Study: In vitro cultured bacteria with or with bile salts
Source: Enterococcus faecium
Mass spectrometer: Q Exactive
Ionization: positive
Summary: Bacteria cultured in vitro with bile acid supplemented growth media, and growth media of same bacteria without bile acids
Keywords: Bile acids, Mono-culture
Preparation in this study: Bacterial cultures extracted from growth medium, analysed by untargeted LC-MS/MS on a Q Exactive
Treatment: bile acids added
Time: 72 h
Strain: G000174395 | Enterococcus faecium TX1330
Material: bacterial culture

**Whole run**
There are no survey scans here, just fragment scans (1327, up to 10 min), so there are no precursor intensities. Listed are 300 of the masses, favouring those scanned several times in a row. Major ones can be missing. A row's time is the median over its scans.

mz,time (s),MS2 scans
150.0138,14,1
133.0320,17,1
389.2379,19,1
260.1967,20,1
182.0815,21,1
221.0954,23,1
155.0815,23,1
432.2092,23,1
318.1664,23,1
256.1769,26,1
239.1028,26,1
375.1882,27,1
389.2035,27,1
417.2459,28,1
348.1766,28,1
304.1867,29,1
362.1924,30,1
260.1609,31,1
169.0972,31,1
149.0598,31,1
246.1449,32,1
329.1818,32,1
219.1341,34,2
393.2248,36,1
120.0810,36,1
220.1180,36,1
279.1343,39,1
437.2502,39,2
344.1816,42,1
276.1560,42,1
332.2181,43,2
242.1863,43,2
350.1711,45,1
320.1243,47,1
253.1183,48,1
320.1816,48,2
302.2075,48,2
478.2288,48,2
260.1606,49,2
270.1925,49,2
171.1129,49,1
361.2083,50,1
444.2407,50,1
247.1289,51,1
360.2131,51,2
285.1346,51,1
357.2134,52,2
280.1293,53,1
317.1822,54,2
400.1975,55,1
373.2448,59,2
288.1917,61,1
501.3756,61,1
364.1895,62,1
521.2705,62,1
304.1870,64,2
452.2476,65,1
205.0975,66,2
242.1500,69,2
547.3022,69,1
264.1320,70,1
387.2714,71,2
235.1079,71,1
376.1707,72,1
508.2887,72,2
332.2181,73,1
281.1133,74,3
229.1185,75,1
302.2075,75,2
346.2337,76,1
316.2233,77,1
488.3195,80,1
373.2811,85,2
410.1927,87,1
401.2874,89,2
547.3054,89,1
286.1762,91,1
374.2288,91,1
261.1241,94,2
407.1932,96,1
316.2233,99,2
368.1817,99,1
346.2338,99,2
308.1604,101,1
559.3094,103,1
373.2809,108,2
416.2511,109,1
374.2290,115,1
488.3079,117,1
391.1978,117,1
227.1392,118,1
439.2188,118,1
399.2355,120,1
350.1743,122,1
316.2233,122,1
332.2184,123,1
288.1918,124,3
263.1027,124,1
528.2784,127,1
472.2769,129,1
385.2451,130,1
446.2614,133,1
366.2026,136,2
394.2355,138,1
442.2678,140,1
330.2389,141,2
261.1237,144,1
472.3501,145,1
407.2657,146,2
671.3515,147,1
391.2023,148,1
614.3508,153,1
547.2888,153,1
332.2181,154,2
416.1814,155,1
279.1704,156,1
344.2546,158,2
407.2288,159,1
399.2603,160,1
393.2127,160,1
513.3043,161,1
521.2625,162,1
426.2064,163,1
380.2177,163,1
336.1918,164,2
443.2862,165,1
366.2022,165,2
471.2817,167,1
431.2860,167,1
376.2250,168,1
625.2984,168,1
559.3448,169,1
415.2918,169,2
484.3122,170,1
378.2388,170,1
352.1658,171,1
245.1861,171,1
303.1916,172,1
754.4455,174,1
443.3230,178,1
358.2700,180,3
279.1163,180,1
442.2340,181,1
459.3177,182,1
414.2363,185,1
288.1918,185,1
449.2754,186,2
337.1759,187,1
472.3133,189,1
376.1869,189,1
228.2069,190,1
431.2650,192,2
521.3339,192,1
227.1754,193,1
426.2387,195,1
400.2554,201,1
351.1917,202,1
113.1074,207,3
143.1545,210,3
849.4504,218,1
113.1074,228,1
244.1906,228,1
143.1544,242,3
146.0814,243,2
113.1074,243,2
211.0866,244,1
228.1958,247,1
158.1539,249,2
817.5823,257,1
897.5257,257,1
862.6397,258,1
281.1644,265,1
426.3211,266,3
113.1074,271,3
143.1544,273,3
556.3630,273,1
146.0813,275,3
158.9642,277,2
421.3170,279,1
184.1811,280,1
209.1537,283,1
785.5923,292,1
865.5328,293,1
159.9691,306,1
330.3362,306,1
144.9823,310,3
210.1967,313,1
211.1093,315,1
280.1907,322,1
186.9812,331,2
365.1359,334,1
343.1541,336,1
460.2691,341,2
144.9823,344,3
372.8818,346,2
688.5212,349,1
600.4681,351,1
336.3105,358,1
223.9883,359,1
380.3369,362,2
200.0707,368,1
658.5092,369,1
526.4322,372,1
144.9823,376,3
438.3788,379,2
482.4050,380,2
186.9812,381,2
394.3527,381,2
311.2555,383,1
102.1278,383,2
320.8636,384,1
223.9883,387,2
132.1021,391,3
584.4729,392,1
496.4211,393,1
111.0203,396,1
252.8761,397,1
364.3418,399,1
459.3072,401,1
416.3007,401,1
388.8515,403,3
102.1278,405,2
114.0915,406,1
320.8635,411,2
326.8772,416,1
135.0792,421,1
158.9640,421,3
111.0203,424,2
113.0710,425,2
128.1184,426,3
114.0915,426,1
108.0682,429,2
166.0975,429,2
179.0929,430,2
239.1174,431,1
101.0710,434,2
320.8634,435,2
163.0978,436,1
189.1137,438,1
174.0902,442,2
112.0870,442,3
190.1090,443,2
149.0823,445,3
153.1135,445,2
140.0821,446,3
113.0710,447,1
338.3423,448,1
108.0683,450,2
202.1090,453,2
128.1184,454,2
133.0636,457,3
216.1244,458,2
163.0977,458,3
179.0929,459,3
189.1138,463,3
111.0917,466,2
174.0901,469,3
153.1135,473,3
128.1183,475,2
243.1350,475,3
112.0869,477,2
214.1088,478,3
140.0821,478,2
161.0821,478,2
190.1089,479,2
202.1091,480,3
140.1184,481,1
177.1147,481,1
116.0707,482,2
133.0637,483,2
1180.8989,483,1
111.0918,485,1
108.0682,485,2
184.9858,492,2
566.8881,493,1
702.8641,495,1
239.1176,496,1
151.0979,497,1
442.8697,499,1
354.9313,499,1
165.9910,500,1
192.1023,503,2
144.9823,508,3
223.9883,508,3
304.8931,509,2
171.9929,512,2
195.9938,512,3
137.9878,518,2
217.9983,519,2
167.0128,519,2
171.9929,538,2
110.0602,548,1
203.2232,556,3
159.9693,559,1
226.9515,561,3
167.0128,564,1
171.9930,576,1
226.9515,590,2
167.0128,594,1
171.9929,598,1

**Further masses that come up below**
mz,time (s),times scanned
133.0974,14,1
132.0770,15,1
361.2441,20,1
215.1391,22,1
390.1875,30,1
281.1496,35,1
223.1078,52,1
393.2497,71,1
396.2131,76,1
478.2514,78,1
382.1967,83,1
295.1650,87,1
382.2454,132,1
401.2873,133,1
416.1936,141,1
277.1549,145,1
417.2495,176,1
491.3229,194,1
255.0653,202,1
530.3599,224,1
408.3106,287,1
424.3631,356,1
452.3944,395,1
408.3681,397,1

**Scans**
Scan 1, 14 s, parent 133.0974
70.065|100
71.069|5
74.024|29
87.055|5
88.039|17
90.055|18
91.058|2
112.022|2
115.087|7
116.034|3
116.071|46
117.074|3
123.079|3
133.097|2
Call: Likely Ornithine, NCCCC(N)C(=O)O (C5H12N2O2, [M+H]+). Estimated probability 0.79.
Chance of each structure for C5H12N2O2 [M+H]+:
  Ornithine, NCCCC(N)C(=O)O 0.79
  other 0.21
Fragment ions:
  70.065 = C4H8N+ (CH5NO2 lost)
  74.024 = C2H4NO2+ (C3H9N lost)
  87.055 = C3H7N2O+ (C2H6O lost)
  88.039 = C3H6NO2+ (C2H7N lost)
  90.055 = C3H8NO2+ (C2H5N lost)
  115.087 = C5H11N2O+ (H2O lost)
  116.071 = C5H10NO2+ (NH3 lost)
  133.097 = C5H13N2O2+ (precursor)

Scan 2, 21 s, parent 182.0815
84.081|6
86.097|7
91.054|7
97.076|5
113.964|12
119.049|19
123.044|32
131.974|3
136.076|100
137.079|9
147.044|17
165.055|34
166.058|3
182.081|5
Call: Tyrosine, C9H11NO3, [M+H]+, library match (level 2). SMILES NC(Cc1ccc(O)cc1)C(=O)O. Belongs to Organic acids and derivatives > Carboxylic acids and derivatives.
Fragment ions:
  91.054 = C7H7+ (C2H5NO3 lost)
  119.049 = C8H7O+ (CH5NO2 lost)
  123.044 = C7H7O2+ (C2H5NO lost)
  136.076 = C8H10NO+ (CH2O2 lost)
  147.044 = C9H7O2+ (H2O + NH3 lost)
  165.055 = C9H9O3+ (NH3 lost)
  182.081 = C9H12NO3+ (precursor)

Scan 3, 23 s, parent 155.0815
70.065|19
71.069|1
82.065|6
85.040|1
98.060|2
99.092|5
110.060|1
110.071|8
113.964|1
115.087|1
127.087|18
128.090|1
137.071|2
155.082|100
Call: Likely Cyclo-prolylglycine, O=C1NCC(=O)N2CCCC12 or a close isomer (C7H10N2O2, [M+H]+). Estimated probability 0.86. Class: Carboxylic acids and derivatives.
Fragment ions:
  70.065 = C4H8N+ (C3H3NO2 lost)
  82.065 = C5H8N+ (C2H3NO2 lost)
  85.040 = C3H5N2O+ (C4H6O lost)
  98.060 = C5H8NO+ (C2H3NO lost)
  99.092 = C5H11N2+ (C2O2 lost)
  110.060 = C6H8NO+ (CH3NO lost)
  127.087 = C6H11N2O+ (CO lost)
  137.071 = C7H9N2O+ (H2O lost)
  155.082 = C7H11N2O2+ (precursor)

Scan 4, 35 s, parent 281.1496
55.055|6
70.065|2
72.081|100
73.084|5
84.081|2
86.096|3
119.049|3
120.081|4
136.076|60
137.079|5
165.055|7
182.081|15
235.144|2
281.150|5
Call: Val-Tyr, C14H20N2O4, [M+H]+, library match (level 2). SMILES CC(C)C(N)C(=O)NC(Cc1ccc(O)cc1)C(=O)O. Compound class: Organic acids and derivatives > Carboxylic acids and derivatives.
Fragment ions:
  55.055 = C4H7+
  72.081 = C4H10N+ valine immonium
  119.049 = C8H7O+
  136.076 = C8H10NO+ tyrosine immonium
  165.055 = C9H9O3+
  182.081 = C9H12NO3+ (C5H9NO lost)
  235.144 = C13H19N2O2+ (CH2O2 lost)
  281.150 = C14H21N2O4+ (precursor)

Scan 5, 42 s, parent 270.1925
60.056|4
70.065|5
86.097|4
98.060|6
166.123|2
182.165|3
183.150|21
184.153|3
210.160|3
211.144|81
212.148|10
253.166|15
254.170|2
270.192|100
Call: [M+H]+ of C12H23N5O2; a weak lead is cyclo(L-Leu-Arg), CC(C)CC1NC(=O)C(CCCNC(=N)N)NC1=O or something close to it. Estimated probability 0.51. Class: Carboxylic acids and derivatives.
Chance of each structure for C12H23N5O2 [M+H]+:
  cyclo(L-Leu-Arg), CC(C)CC1NC(=O)C(CCCNC(=N)N)NC1=O 0.36
  CCC(C)C1NC(=O)C(CCCNC(=N)N)NC1=O (in silico) 0.08
  other 0.56
Fragment ions:
  70.065 = C4H8N+
  86.097 = C5H12N+
  98.060 = C5H8NO+
  183.150 = C10H19N2O+ (C2H5N3O lost)
  211.144 = C11H19N2O2+ (CH5N3 lost)
  253.166 = C12H21N4O2+ (NH3 lost)
  270.192 = C12H24N5O2+ (precursor)

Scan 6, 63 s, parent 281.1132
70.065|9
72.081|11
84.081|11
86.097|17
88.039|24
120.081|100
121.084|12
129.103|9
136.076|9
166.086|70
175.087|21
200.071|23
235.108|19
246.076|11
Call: [M+H]+ of Asp-Phe (C13H16N2O5); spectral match. NC(CC(=O)O)C(O)=NC(Cc1ccccc1)C(=O)O.
Fragment ions:
  88.039 = C3H6NO2+
  120.081 = C8H10N+ phenylalanine immonium
  166.086 = C9H12NO2+
  175.087 = C10H11N2O+
  200.071 = C12H10NO2+
  235.108 = C12H15N2O3+ (CH2O2 lost)
  246.076 = C13H12NO4+ (H2O + NH3 lost)

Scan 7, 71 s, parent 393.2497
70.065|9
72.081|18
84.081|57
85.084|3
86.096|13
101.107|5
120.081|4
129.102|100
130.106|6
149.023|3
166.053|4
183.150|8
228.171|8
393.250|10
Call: [M+H]+ of C20H32N4O4; a weak lead is Val-Lys-Phe, CC(C)C(N)C(=O)NC(CCCCN)C(=O)NC(Cc1ccccc1)C(=O)O or something close to it. Estimated probability 0.53. Class: Polypeptides.
Chance of each structure for C20H32N4O4 [M+H]+:
  Val-Lys-Phe, CC(C)C(N)C(=O)NC(CCCCN)C(=O)NC(Cc1ccccc1)C(=O)O 0.43
  other 0.57
Fragment ions:
  70.065 = C4H8N+
  72.081 = C4H10N+
  84.081 = C5H10N+
  86.096 = C5H12N+
  101.107 = C5H13N2+
  129.102 = C6H13N2O+
  183.150 = C10H19N2O+
  228.171 = C11H22N3O2+
  393.250 = C20H33N4O4+ (precursor)

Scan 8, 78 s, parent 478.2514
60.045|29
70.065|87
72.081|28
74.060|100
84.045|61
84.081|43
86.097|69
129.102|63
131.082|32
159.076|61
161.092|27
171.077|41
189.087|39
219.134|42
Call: [M+H]+ of C19H35N5O9; a weak lead is CCC(C)C(NC(=O)C(CO)NC(=O)C(C)N)C(=O)NC(C(=O)NC(CO)C(=O)O)C(C)O or something close to it. Estimated probability 0.51.
Fragment ions:
  60.045 = C2H6NO+
  70.065 = C4H8N+
  72.081 = C4H10N+
  74.060 = C3H8NO+
  84.045 = C4H6NO+
  84.081 = C5H10N+
  86.097 = C5H12N+
  129.102 = C6H13N2O+
  131.082 = C5H11N2O2+
  159.076 = C6H11N2O3+
  161.092 = C6H13N2O3+
  171.077 = C7H11N2O3+
  189.087 = C7H13N2O4+
  219.134 = C9H19N2O4+

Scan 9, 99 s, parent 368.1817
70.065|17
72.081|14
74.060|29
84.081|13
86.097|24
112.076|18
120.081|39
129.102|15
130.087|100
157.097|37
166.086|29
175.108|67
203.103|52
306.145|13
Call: [M+H]+ of C17H25N3O6; a weak lead is Thr-Thr-Phe, CC(O)C(N)C(=O)NC(C(=O)NC(Cc1ccccc1)C(=O)O)C(C)O or something close to it. Estimated probability 0.68. Class: Polypeptides.
Fragment ions:
  70.065 = C4H8N+
  72.081 = C4H10N+
  74.060 = C3H8NO+
  84.081 = C5H10N+
  86.097 = C5H12N+
  112.076 = C6H10NO+
  120.081 = C8H10N+
  129.102 = C6H13N2O+
  130.087 = C6H12NO2+
  157.097 = C7H13N2O2+
  166.086 = C9H12NO2+
  175.108 = C7H15N2O3+
  203.103 = C8H15N2O4+
  306.145 = C15H20N3O4+ (C2H6O2 lost)

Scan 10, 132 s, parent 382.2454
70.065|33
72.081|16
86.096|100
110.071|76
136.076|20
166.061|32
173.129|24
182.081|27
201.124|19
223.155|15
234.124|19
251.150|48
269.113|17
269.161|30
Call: [M+H]+ of C18H31N5O4; a weak lead is CCC(C)C(NC(=O)C(Cc1cnc[nH]1)NC(=O)C(N)CC(C)C)C(=O)O or something close to it. Estimated probability 0.52. Class: Polypeptides.
Fragment ions:
  70.065 = C4H8N+
  72.081 = C4H10N+
  86.096 = C5H12N+
  110.071 = C5H8N3+
  136.076 = C8H10NO+
  166.061 = C7H8N3O2+
  173.129 = C8H17N2O2+
  182.081 = C9H12NO3+
  201.124 = C9H17N2O3+
  223.155 = C11H19N4O+
  234.124 = C12H16N3O2+
  251.150 = C12H19N4O2+
  269.113 = C10H15N5O4+•
  269.161 = C12H21N4O3+

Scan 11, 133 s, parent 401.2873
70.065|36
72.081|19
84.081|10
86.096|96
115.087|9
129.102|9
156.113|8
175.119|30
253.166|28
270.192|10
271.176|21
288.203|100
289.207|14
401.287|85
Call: [M+H]+ of C18H36N6O4; a weak lead is Ile-Arg-Leu, CCC(C)C(N)C(=O)NC(CCCN=C(N)N)C(=O)NC(CC(C)C)C(=O)O or something close to it. Estimated probability 0.52. Class: Polypeptides.
Fragment ions:
  70.065 = C4H8N+
  72.081 = C4H10N+
  84.081 = C5H10N+
  86.096 = C5H12N+
  115.087 = C5H11N2O+
  129.102 = C6H13N2O+
  156.113 = C7H14N3O+
  175.119 = C6H15N4O2+
  253.166 = C12H21N4O2+
  270.192 = C12H24N5O2+
  271.176 = C12H23N4O3+
  288.203 = C12H26N5O3+
  401.287 = C18H37N6O4+ (precursor)

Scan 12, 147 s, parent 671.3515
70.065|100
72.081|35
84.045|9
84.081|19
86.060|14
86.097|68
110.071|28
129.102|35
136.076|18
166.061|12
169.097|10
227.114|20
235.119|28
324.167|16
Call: [M+H]+ of C32H46N8O8; a weak lead is Tyr-Ala-Leu-Pro-His-Ala, CC(C)CC(NC(=O)C(C)NC(=O)C(N)Cc1ccc(O)cc1)C(=O)N1CCCC1C(=O)NC(Cc1cnc[nH]1)C(=O)NC(C)C(=O)O or something close to it. Estimated probability 0.51. Class: Polypeptides.
Chance of each structure for C32H46N8O8 [M+H]+:
  Tyr-Ala-Leu-Pro-His-Ala, CC(C)CC(NC(=O)C(C)NC(=O)C(N)Cc1ccc(O)cc1)C(=O)N1CCCC1C(=O)NC(Cc1cnc[nH]1)C(=O)NC(C)C(=O)O 0.24
  other 0.76
Fragment ions:
  70.065 = C4H8N+
  72.081 = C4H10N+
  84.045 = C4H6NO+
  84.081 = C5H10N+
  86.060 = C4H8NO+
  86.097 = C5H12N+
  110.071 = C5H8N3+
  129.102 = C6H13N2O+
  136.076 = C8H10NO+
  166.061 = C7H8N3O2+
  169.097 = C8H13N2O2+
  227.114 = C9H15N4O3+
  235.119 = C11H15N4O2+

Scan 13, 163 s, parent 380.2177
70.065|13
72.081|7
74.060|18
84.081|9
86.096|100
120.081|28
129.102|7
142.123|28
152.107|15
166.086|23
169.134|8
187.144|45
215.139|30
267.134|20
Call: [M+H]+ of C19H29N3O5; a weak lead is Ile-Thr-Phe, CCC(C)C(N)C(=O)NC(C(=O)NC(Cc1ccccc1)C(=O)O)C(C)O or something close to it. Estimated probability 0.56. Class: Polypeptides.
Fragment ions:
  70.065 = C4H8N+
  72.081 = C4H10N+
  74.060 = C3H8NO+
  84.081 = C5H10N+
  86.096 = C5H12N+
  120.081 = C8H10N+
  129.102 = C6H13N2O+
  142.123 = C8H16NO+
  152.107 = C9H14NO+
  166.086 = C9H12NO2+
  169.134 = C9H17N2O+
  187.144 = C9H19N2O2+
  215.139 = C10H19N2O3+
  267.134 = C13H19N2O4+

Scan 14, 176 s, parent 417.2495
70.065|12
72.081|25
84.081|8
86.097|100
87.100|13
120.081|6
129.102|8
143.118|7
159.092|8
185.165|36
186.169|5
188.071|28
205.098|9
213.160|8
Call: [M+H]+ of C22H32N4O4; a weak lead is CCC(C)C(N)C(=O)NC(C(=O)NC(Cc1c[nH]c2ccccc12)C(=O)O)C(C)C or something close to it. Estimated probability 0.53. Class: Polypeptides.
Chance of each structure for C22H32N4O4 [M+H]+:
  CCC(C)C(N)C(=O)NC(C(=O)NC(Cc1c[nH]c2ccccc12)C(=O)O)C(C)C 0.15
  CCC(C)C(NC(=O)C(N)C(C)C)C(=O)NC(Cc1c[nH]c2ccccc12)C(=O)O 0.08
  CC(C)CC(N)C(=O)NC(C(=O)NC(Cc1c[nH]c2ccccc12)C(=O)O)C(C)C 0.08
  other 0.69
Fragment ions:
  70.065 = C4H8N+
  72.081 = C4H10N+
  84.081 = C5H10N+
  86.097 = C5H12N+
  120.081 = C8H10N+
  129.102 = C6H13N2O+
  143.118 = C7H15N2O+
  159.092 = C10H11N2+
  185.165 = C10H21N2O+
  188.071 = C11H10NO2+
  205.098 = C11H13N2O2+
  213.160 = C11H21N2O2+

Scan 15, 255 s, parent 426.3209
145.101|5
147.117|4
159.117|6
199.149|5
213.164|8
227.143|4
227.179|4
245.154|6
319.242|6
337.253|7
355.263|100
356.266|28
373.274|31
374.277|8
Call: [M+NH4]+ of cholic acid (C24H40O5); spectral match. CC(CCC(=O)O)C1CCC2C3C(O)CC4CC(O)CCC4(C)C3CC(O)C12C.
Fragment ions:
  145.101 = C11H13+
  147.117 = C11H15+
  159.117 = C12H15+
  199.149 = C15H19+
  213.164 = C16H21+
  227.143 = C16H19O+
  227.179 = C17H23+
  337.253 = C24H33O+
  355.263 = C24H35O2+
  373.274 = C24H37O3+ (2 H2O + NH3 lost)

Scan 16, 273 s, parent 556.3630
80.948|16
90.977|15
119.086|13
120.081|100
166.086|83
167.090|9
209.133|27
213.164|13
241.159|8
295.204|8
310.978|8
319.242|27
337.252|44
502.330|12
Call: Level 3: C33H49NO6 | [M+H]+ | Phe-CA or isomer | CC(CCC(=O)NC(Cc1ccccc1)C(=O)O)C1CCC2C3C(O)CC4CC(O)CCC4(C)C3CC(O)C12C The isomer Phe-gMCA (CC(CCC(=O)NC(Cc1ccccc1)C(=O)O)C1CCC2C3C(O)C(O)C4CC(O)CCC4(C)C3CCC12C) fits about as well.
Fragment ions:
  119.086 = C9H11+
  120.081 = C8H10N+
  166.086 = C9H12NO2+
  209.133 = C16H17+
  213.164 = C16H21+
  241.159 = C17H21O+
  319.242 = C24H31+
  337.252 = C24H33O+
  502.330 = C33H44NO3+ (3 H2O lost)

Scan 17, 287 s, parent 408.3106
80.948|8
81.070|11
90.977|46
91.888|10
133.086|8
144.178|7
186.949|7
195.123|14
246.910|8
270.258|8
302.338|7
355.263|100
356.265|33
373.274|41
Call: [M+NH4]+ of C24H38O4; a weak lead is 7alpha-hydroxy-3-oxo-5beta-cholan-24-oate, CC(CCC(=O)O)C1CCC2C3C(O)CC4CC(=O)CCC4(C)C3CCC12C or something close to it. Estimated probability 0.56. Class: Steroids and steroid derivatives.
Chance of each structure for C24H38O4 [M+NH4]+:
  7alpha-hydroxy-3-oxo-5beta-cholan-24-oate, CC(CCC(=O)O)C1CCC2C3C(O)CC4CC(=O)CCC4(C)C3CCC12C 0.35
  Apocholic acid, CC(CCC(=O)O)C1CCC2=C3CCC4CC(O)CCC4(C)C3CC(O)C21C 0.31
  3beta,6beta-Dihydroxychol-4-en-24-oic Acid, CC(CCC(=O)O)C1CCC2C3CC(O)C4=CC(O)CCC4(C)C3CCC12C 0.08
  other 0.26
Fragment ions:
  81.070 = C6H9+
  355.263 = C24H35O2+ (2 H2O + NH3 lost)
  373.274 = C24H37O3+ (H2O + NH3 lost)

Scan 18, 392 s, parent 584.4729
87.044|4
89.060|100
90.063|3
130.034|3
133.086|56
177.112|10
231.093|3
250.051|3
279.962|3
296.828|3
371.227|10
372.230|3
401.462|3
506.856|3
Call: [M+NH4]+ of C30H62O9; a weak lead is CCCCCCCCCCCCCCOCCOCCOCCOCCOCCOCCOCCOCCO or something close to it. Estimated probability 0.58.
Fragment ions:
  87.044 = C4H7O2+
  89.060 = C4H9O2+
  133.086 = C6H13O3+
  177.112 = C8H17O4+
  371.227 = C16H35O9+

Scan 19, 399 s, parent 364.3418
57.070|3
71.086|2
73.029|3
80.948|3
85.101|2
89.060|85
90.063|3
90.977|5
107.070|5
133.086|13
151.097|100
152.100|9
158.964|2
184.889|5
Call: [M+NH4]+ of C20H42O4; a weak lead is 2-[2-(2-tetradecoxyethoxy)ethoxy]ethanol, CCCCCCCCCCCCCCOCCOCCOCCO or something close to it. Estimated probability 0.52.
Fragment ions:
  107.070 = C4H11O3+
  151.097 = C6H15O4+

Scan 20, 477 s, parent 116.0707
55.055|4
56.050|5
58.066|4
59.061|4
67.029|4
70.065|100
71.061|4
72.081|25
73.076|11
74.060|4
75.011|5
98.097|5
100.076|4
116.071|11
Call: Likely Proline, O=C(O)C1CCCN1 (C5H9NO2, [M+H]+). Estimated probability 0.71.
Chance of each structure for C5H9NO2 [M+H]+:
  Proline, O=C(O)C1CCCN1 0.71
  2-(prop-1-enylamino)acetic acid, CC=CNCC(=O)O 0.05
  other 0.24
Fragment ions:
  55.055 = C4H7+ (CH3NO2 lost)
  56.050 = C3H6N+ (C2H4O2 lost)
  58.066 = C3H8N+ (C2H2O2 lost)
  70.065 = C4H8N+ pyrrolinium (proline/pyrrolidine immonium)
  72.081 = C4H10N+ (CO2 lost)
  74.060 = C3H8NO+ (C2H2O lost)
  116.071 = C5H10NO2+ (precursor)

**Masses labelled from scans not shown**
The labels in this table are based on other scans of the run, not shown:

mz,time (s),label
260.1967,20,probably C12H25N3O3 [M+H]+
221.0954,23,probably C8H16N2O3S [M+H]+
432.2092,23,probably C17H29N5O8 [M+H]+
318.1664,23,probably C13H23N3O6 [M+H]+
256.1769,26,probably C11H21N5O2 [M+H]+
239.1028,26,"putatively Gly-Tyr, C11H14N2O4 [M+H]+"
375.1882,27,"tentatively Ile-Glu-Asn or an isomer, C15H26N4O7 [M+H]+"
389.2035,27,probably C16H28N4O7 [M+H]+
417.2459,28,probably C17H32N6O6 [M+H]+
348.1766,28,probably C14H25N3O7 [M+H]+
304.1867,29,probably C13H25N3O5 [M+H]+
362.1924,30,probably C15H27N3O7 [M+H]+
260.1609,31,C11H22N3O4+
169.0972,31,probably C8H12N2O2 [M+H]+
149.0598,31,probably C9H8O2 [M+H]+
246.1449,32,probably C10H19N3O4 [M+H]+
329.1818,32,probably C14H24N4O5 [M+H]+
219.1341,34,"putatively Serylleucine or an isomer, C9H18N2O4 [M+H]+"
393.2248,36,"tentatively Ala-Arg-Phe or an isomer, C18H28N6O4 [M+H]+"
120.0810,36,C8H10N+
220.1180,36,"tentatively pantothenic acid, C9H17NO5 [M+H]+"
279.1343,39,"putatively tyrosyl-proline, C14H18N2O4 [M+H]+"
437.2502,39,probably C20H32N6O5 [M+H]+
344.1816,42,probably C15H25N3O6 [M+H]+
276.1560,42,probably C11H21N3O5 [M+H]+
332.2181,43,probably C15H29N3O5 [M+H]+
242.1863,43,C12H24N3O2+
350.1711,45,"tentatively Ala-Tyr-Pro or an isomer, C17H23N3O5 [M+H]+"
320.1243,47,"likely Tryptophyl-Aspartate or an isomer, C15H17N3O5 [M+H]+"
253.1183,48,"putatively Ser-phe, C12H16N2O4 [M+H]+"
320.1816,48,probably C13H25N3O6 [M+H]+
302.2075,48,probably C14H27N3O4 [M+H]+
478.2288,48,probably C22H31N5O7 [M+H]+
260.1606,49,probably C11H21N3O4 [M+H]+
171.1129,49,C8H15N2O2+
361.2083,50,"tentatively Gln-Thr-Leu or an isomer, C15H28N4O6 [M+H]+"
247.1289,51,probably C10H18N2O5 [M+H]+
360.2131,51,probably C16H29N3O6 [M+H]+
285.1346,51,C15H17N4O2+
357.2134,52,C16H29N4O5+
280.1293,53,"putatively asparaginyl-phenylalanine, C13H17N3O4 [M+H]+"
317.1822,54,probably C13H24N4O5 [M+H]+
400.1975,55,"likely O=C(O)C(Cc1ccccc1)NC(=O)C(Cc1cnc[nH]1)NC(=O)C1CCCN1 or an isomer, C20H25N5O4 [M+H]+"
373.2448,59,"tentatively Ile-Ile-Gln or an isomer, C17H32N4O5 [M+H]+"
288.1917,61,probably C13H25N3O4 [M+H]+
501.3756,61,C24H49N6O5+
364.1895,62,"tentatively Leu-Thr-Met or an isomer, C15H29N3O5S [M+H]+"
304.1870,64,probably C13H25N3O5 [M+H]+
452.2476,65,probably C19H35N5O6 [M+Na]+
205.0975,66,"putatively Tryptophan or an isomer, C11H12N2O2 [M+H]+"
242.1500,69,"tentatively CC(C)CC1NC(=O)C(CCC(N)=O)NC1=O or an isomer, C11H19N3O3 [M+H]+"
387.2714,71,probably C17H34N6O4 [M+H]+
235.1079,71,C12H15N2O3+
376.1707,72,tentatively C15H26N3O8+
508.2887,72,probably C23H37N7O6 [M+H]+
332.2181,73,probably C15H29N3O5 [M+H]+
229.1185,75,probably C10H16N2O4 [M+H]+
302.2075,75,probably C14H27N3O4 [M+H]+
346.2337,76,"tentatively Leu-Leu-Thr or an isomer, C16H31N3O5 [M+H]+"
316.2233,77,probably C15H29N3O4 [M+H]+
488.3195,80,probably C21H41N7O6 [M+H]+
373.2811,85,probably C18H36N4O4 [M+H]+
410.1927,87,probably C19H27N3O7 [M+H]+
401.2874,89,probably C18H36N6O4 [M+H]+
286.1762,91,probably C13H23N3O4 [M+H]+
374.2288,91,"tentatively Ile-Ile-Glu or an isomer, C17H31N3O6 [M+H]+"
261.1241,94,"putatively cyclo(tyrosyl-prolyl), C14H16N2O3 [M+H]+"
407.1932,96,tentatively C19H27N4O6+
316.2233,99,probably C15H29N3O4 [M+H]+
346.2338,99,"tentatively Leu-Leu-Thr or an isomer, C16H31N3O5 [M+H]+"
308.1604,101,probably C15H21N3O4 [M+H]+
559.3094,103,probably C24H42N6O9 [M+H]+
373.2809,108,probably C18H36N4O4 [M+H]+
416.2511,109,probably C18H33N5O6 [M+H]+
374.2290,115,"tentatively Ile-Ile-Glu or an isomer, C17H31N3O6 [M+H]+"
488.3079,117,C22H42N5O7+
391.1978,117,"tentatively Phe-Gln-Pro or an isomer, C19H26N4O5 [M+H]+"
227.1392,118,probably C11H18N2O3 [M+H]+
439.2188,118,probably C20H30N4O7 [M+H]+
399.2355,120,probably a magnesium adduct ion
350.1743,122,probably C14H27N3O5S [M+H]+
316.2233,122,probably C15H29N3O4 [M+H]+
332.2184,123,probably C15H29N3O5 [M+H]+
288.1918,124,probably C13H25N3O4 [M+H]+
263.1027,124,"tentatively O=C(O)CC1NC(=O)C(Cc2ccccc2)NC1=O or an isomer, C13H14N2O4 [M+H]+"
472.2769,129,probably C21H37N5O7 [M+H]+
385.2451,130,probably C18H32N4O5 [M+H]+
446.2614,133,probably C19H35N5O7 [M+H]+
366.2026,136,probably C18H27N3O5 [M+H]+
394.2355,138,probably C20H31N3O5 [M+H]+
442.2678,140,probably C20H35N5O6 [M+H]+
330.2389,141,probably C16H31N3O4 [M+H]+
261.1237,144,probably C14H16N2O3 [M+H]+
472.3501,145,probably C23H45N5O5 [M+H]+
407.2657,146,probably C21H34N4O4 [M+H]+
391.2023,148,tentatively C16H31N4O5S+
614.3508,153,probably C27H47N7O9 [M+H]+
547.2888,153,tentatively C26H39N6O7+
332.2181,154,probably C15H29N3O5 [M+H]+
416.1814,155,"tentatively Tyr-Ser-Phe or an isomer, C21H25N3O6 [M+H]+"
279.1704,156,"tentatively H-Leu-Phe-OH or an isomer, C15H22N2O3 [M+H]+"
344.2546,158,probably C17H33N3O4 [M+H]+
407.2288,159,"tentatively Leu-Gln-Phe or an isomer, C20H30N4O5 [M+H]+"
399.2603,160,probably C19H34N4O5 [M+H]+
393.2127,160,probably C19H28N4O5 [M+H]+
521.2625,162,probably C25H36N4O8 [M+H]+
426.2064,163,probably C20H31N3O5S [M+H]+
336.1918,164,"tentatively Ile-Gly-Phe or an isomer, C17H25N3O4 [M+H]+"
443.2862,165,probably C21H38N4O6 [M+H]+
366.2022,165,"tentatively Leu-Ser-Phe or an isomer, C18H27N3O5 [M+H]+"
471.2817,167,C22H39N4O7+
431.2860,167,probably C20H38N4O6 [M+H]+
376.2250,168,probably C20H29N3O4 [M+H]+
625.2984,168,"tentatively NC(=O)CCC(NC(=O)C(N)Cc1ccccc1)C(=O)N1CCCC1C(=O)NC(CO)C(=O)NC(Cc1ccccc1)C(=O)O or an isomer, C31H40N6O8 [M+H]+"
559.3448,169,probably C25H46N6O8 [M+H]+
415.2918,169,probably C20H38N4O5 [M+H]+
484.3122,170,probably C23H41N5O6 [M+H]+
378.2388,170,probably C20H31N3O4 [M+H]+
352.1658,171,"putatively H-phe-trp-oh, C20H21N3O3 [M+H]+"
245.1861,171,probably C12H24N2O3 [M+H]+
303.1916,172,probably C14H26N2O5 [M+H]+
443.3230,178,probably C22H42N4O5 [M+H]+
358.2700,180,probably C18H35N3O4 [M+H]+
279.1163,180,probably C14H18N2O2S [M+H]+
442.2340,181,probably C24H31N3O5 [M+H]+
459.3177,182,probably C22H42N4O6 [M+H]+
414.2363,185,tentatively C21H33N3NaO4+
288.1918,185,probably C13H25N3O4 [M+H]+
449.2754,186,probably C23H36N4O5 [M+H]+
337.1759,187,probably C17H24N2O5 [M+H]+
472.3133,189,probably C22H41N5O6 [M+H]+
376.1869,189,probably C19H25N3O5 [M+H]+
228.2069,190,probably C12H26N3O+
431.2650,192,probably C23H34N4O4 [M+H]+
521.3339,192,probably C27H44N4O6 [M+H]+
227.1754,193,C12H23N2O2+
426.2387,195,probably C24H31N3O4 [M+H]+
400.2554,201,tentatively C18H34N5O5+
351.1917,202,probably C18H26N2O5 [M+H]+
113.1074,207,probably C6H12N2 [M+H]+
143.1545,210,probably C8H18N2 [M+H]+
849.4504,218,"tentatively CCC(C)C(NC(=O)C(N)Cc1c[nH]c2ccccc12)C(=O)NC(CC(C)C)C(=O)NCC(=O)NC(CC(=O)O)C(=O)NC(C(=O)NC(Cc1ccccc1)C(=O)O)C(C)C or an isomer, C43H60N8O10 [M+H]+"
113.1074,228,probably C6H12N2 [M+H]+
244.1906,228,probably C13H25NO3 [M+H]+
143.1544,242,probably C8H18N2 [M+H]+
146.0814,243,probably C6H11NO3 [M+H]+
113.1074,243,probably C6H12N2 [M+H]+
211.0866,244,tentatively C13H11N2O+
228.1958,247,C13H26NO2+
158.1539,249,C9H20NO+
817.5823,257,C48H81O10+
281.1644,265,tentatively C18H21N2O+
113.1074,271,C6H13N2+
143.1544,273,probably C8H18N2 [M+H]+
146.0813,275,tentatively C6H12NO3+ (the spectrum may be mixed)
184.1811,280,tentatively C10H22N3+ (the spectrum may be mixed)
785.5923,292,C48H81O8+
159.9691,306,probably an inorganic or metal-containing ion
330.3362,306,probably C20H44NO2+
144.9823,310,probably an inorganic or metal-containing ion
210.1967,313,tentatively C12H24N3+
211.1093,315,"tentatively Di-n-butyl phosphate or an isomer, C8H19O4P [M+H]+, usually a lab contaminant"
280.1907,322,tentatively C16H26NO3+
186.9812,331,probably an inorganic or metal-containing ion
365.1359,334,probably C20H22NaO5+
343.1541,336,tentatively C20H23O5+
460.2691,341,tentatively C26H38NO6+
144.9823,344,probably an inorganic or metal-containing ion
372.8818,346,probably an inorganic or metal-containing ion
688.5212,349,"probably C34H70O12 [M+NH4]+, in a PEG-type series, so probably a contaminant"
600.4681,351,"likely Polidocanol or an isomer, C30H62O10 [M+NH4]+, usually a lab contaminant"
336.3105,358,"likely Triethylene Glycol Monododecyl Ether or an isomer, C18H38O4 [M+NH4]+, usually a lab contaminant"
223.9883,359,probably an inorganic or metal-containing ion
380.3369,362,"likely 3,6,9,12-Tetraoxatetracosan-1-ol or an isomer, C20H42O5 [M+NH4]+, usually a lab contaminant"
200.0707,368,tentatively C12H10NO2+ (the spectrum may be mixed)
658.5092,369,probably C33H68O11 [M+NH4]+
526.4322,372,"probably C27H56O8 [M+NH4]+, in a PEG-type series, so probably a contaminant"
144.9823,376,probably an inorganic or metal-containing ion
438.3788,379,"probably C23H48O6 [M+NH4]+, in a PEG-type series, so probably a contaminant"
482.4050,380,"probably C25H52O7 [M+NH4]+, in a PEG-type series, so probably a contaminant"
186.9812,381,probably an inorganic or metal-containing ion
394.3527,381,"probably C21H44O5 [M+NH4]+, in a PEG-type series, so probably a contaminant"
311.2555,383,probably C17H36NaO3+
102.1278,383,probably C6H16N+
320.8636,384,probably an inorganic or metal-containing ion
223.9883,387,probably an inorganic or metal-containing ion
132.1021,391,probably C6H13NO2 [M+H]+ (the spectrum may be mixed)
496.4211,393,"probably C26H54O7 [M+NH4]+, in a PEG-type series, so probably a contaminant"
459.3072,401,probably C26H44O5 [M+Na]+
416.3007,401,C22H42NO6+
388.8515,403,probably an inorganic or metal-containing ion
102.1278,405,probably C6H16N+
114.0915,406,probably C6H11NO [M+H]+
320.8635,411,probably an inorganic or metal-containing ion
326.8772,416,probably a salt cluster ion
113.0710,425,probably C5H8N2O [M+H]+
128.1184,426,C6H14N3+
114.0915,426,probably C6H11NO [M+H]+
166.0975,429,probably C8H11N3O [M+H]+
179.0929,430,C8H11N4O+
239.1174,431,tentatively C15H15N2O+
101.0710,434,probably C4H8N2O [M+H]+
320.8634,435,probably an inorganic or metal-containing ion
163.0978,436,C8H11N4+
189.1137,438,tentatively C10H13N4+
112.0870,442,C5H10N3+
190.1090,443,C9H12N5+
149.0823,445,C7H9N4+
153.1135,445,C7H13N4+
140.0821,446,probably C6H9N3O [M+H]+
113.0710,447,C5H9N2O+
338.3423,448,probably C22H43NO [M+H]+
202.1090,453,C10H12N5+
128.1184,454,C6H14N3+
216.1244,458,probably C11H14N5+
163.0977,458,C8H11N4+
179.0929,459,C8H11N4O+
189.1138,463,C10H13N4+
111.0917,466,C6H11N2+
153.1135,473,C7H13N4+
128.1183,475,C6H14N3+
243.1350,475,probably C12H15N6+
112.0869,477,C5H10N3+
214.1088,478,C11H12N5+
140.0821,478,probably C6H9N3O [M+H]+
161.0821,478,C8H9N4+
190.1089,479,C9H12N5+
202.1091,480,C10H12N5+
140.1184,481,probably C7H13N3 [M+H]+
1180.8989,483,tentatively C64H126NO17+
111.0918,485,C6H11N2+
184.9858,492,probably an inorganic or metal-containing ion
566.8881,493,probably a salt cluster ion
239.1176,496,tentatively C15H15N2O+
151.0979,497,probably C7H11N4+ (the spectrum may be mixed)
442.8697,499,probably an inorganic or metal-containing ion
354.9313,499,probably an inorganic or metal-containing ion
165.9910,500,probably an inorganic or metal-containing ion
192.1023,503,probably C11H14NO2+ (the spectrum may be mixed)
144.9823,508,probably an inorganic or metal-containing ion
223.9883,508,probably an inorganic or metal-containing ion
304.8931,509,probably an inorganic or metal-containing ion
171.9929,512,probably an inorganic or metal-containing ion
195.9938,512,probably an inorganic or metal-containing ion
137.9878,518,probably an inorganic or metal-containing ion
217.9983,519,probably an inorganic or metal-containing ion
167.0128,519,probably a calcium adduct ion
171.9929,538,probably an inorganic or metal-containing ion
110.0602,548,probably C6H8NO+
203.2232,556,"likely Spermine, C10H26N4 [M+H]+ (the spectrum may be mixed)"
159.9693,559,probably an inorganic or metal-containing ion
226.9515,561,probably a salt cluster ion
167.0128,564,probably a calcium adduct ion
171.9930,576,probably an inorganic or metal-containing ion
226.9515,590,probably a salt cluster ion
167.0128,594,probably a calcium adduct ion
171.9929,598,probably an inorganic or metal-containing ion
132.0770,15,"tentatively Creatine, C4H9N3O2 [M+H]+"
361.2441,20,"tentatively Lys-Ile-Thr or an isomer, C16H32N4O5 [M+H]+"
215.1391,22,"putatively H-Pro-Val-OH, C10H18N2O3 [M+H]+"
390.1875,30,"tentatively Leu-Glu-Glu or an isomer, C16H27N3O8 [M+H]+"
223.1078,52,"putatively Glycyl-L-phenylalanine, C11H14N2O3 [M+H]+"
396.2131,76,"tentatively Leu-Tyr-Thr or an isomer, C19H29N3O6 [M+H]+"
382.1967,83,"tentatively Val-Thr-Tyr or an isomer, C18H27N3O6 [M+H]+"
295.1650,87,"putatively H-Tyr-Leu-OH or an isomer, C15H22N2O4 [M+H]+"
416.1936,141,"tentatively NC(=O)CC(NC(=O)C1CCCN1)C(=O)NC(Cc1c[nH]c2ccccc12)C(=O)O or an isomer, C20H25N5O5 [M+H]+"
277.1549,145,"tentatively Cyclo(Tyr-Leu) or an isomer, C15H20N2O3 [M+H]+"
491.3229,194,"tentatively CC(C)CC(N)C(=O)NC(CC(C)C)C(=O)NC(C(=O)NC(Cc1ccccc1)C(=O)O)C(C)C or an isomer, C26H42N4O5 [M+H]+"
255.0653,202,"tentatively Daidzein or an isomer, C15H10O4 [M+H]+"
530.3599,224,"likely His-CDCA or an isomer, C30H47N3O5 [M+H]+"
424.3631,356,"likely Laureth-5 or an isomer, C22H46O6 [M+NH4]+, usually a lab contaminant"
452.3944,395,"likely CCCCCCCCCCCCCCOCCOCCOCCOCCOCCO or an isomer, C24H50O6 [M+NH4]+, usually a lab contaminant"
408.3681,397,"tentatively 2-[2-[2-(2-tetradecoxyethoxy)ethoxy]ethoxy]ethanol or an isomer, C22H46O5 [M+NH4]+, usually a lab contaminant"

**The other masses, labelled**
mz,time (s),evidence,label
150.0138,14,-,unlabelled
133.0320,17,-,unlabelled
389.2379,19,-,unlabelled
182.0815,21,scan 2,"putatively Tyrosine, C9H11NO3 [M+H]+"
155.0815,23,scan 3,"likely Cyclo-prolylglycine or an isomer, C7H10N2O2 [M+H]+"
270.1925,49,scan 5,"tentatively cyclo(L-Leu-Arg) or an isomer, C12H23N5O2 [M+H]+"
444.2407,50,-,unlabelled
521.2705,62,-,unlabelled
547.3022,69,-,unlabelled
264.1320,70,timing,probably [M+Na]+ of the molecule that gives 242.1500 (tentatively CC(C)CC1NC(=O)C(CCC(N)=O)NC1=O or an isomer)
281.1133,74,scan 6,"putatively Asp-Phe, C13H16N2O5 [M+H]+"
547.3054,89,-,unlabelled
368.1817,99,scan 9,"tentatively Thr-Thr-Phe or an isomer, C17H25N3O6 [M+H]+"
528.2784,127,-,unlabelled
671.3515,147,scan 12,"tentatively Tyr-Ala-Leu-Pro-His-Ala or an isomer, C32H46N8O8 [M+H]+"
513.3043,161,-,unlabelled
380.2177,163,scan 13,"tentatively Ile-Thr-Phe or an isomer, C19H29N3O5 [M+H]+"
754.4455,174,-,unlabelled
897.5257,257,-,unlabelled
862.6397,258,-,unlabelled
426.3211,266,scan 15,"putatively cholic acid, C24H40O5 [M+NH4]+"
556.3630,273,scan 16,"tentatively Phe-CA or an isomer, C33H49NO6 [M+H]+"
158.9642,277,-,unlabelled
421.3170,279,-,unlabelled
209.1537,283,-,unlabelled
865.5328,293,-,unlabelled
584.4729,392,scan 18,"tentatively CCCCCCCCCCCCCCOCCOCCOCCOCCOCCOCCOCCOCCO or an isomer, C30H62O9 [M+NH4]+, usually a lab contaminant"
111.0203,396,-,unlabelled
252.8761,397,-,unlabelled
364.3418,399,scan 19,"tentatively 2-[2-(2-tetradecoxyethoxy)ethoxy]ethanol or an isomer, C20H42O4 [M+NH4]+, usually a lab contaminant"
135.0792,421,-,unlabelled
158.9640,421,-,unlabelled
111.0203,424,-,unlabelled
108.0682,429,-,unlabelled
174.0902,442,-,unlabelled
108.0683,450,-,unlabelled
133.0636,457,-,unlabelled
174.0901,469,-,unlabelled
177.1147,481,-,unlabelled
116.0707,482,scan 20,"likely Proline, C5H9NO2 [M+H]+"
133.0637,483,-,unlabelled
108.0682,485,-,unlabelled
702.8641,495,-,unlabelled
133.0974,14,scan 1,"likely Ornithine, C5H12N2O2 [M+H]+"
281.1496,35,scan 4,"putatively Val-Tyr, C14H20N2O4 [M+H]+"
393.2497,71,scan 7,"tentatively Val-Lys-Phe or an isomer, C20H32N4O4 [M+H]+"
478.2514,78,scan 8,"tentatively CCC(C)C(NC(=O)C(CO)NC(=O)C(C)N)C(=O)NC(C(=O)NC(CO)C(=O)O)C(C)O or an isomer, C19H35N5O9 [M+H]+"
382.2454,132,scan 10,"tentatively CCC(C)C(NC(=O)C(Cc1cnc[nH]1)NC(=O)C(N)CC(C)C)C(=O)O or an isomer, C18H31N5O4 [M+H]+"
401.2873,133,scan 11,"tentatively Ile-Arg-Leu or an isomer, C18H36N6O4 [M+H]+"
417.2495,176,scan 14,"tentatively CCC(C)C(N)C(=O)NC(C(=O)NC(Cc1c[nH]c2ccccc12)C(=O)O)C(C)C or an isomer, C22H32N4O4 [M+H]+"
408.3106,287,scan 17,"tentatively 7alpha-hydroxy-3-oxo-5beta-cholan-24-oate or an isomer, C24H38O4 [M+NH4]+"

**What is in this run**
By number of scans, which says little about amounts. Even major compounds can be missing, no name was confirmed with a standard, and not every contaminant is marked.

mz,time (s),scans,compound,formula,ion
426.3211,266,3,putatively cholic acid,C24H40O5,[M+NH4]+
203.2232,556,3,likely Spermine (the spectrum may be mixed),C10H26N4,[M+H]+
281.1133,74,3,putatively Asp-Phe,C13H16N2O5,[M+H]+
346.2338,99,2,tentatively Leu-Leu-Thr or an isomer,C16H31N3O5,[M+H]+
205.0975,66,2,putatively Tryptophan or an isomer,C11H12N2O2,[M+H]+
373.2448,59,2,tentatively Ile-Ile-Gln or an isomer,C17H32N4O5,[M+H]+
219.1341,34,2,putatively Serylleucine or an isomer,C9H18N2O4,[M+H]+
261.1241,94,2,putatively cyclo(tyrosyl-prolyl),C14H16N2O3,[M+H]+
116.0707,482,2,likely Proline,C5H9NO2,[M+H]+
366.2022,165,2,tentatively Leu-Ser-Phe or an isomer,C18H27N3O5,[M+H]+
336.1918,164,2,tentatively Ile-Gly-Phe or an isomer,C17H25N3O4,[M+H]+
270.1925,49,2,tentatively cyclo(L-Leu-Arg) or an isomer,C12H23N5O2,[M+H]+
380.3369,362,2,"likely 3,6,9,12-Tetraoxatetracosan-1-ol or an isomer, usually a lab contaminant",C20H42O5,[M+NH4]+
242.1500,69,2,tentatively CC(C)CC1NC(=O)C(CCC(N)=O)NC1=O or an isomer,C11H19N3O3,[M+H]+
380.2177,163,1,tentatively Ile-Thr-Phe or an isomer,C19H29N3O5,[M+H]+
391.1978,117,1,tentatively Phe-Gln-Pro or an isomer,C19H26N4O5,[M+H]+
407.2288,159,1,tentatively Leu-Gln-Phe or an isomer,C20H30N4O5,[M+H]+
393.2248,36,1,tentatively Ala-Arg-Phe or an isomer,C18H28N6O4,[M+H]+
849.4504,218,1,tentatively CCC(C)C(NC(=O)C(N)Cc1c[nH]c2ccccc12)C(=O)NC(CC(C)C)C(=O)NCC(=O)NC(CC(=O)O)C(=O)NC(C(=O)NC(Cc1ccccc1)C(=O)O)C(C)C or an isomer,C43H60N8O10,[M+H]+
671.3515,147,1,tentatively Tyr-Ala-Leu-Pro-His-Ala or an isomer,C32H46N8O8,[M+H]+
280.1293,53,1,putatively asparaginyl-phenylalanine,C13H17N3O4,[M+H]+
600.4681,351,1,"likely Polidocanol or an isomer, usually a lab contaminant",C30H62O10,[M+NH4]+
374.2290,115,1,tentatively Ile-Ile-Glu or an isomer,C17H31N3O6,[M+H]+
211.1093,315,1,"tentatively Di-n-butyl phosphate or an isomer, usually a lab contaminant",C8H19O4P,[M+H]+
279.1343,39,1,putatively tyrosyl-proline,C14H18N2O4,[M+H]+
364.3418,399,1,"tentatively 2-[2-(2-tetradecoxyethoxy)ethoxy]ethanol or an isomer, usually a lab contaminant",C20H42O4,[M+NH4]+
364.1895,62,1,tentatively Leu-Thr-Met or an isomer,C15H29N3O5S,[M+H]+
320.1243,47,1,likely Tryptophyl-Aspartate or an isomer,C15H17N3O5,[M+H]+
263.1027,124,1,tentatively O=C(O)CC1NC(=O)C(Cc2ccccc2)NC1=O or an isomer,C13H14N2O4,[M+H]+
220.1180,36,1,tentatively pantothenic acid,C9H17NO5,[M+H]+
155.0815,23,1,likely Cyclo-prolylglycine or an isomer,C7H10N2O2,[M+H]+
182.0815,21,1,putatively Tyrosine,C9H11NO3,[M+H]+
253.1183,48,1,putatively Ser-phe,C12H16N2O4,[M+H]+
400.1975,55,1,likely O=C(O)C(Cc1ccccc1)NC(=O)C(Cc1cnc[nH]1)NC(=O)C1CCCN1 or an isomer,C20H25N5O4,[M+H]+
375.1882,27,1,tentatively Ile-Glu-Asn or an isomer,C15H26N4O7,[M+H]+
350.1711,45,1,tentatively Ala-Tyr-Pro or an isomer,C17H23N3O5,[M+H]+
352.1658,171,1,putatively H-phe-trp-oh,C20H21N3O3,[M+H]+
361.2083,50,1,tentatively Gln-Thr-Leu or an isomer,C15H28N4O6,[M+H]+
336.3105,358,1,"likely Triethylene Glycol Monododecyl Ether or an isomer, usually a lab contaminant",C18H38O4,[M+NH4]+
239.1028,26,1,putatively Gly-Tyr,C11H14N2O4,[M+H]+
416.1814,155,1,tentatively Tyr-Ser-Phe or an isomer,C21H25N3O6,[M+H]+
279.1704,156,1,tentatively H-Leu-Phe-OH or an isomer,C15H22N2O3,[M+H]+
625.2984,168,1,tentatively NC(=O)CCC(NC(=O)C(N)Cc1ccccc1)C(=O)N1CCCC1C(=O)NC(CO)C(=O)NC(Cc1ccccc1)C(=O)O or an isomer,C31H40N6O8,[M+H]+
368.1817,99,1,tentatively Thr-Thr-Phe or an isomer,C17H25N3O6,[M+H]+
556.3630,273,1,tentatively Phe-CA or an isomer,C33H49NO6,[M+H]+
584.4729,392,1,"tentatively CCCCCCCCCCCCCCOCCOCCOCCOCCOCCOCCOCCOCCO or an isomer, usually a lab contaminant",C30H62O9,[M+NH4]+
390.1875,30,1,tentatively Leu-Glu-Glu or an isomer,C16H27N3O8,[M+H]+
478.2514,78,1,tentatively CCC(C)C(NC(=O)C(CO)NC(=O)C(C)N)C(=O)NC(C(=O)NC(CO)C(=O)O)C(C)O or an isomer,C19H35N5O9,[M+H]+
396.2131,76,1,tentatively Leu-Tyr-Thr or an isomer,C19H29N3O6,[M+H]+
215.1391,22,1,putatively H-Pro-Val-OH,C10H18N2O3,[M+H]+
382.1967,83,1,tentatively Val-Thr-Tyr or an isomer,C18H27N3O6,[M+H]+
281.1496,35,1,putatively Val-Tyr,C14H20N2O4,[M+H]+
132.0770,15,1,tentatively Creatine,C4H9N3O2,[M+H]+
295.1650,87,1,putatively H-Tyr-Leu-OH or an isomer,C15H22N2O4,[M+H]+
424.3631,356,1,"likely Laureth-5 or an isomer, usually a lab contaminant",C22H46O6,[M+NH4]+
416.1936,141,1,tentatively NC(=O)CC(NC(=O)C1CCCN1)C(=O)NC(Cc1c[nH]c2ccccc12)C(=O)O or an isomer,C20H25N5O5,[M+H]+
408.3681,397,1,"tentatively 2-[2-[2-(2-tetradecoxyethoxy)ethoxy]ethoxy]ethanol or an isomer, usually a lab contaminant",C22H46O5,[M+NH4]+
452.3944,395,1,"likely CCCCCCCCCCCCCCOCCOCCOCCOCCOCCO or an isomer, usually a lab contaminant",C24H50O6,[M+NH4]+
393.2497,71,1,tentatively Val-Lys-Phe or an isomer,C20H32N4O4,[M+H]+
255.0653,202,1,tentatively Daidzein or an isomer,C15H10O4,[M+H]+
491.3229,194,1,tentatively CC(C)CC(N)C(=O)NC(CC(C)C)C(=O)NC(C(=O)NC(Cc1ccccc1)C(=O)O)C(C)C or an isomer,C26H42N4O5,[M+H]+
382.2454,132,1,tentatively CCC(C)C(NC(=O)C(Cc1cnc[nH]1)NC(=O)C(N)CC(C)C)C(=O)O or an isomer,C18H31N5O4,[M+H]+
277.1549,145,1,tentatively Cyclo(Tyr-Leu) or an isomer,C15H20N2O3,[M+H]+
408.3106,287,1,tentatively 7alpha-hydroxy-3-oxo-5beta-cholan-24-oate or an isomer,C24H38O4,[M+NH4]+
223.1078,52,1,putatively Glycyl-L-phenylalanine,C11H14N2O3,[M+H]+
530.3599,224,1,likely His-CDCA or an isomer,C30H47N3O5,[M+H]+
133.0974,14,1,likely Ornithine,C5H12N2O2,[M+H]+
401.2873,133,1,tentatively Ile-Arg-Leu or an isomer,C18H36N6O4,[M+H]+
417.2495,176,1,tentatively CCC(C)C(N)C(=O)NC(C(=O)NC(Cc1c[nH]c2ccccc12)C(=O)O)C(C)C or an isomer,C22H32N4O4,[M+H]+
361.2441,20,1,tentatively Lys-Ile-Thr or an isomer,C16H32N4O5,[M+H]+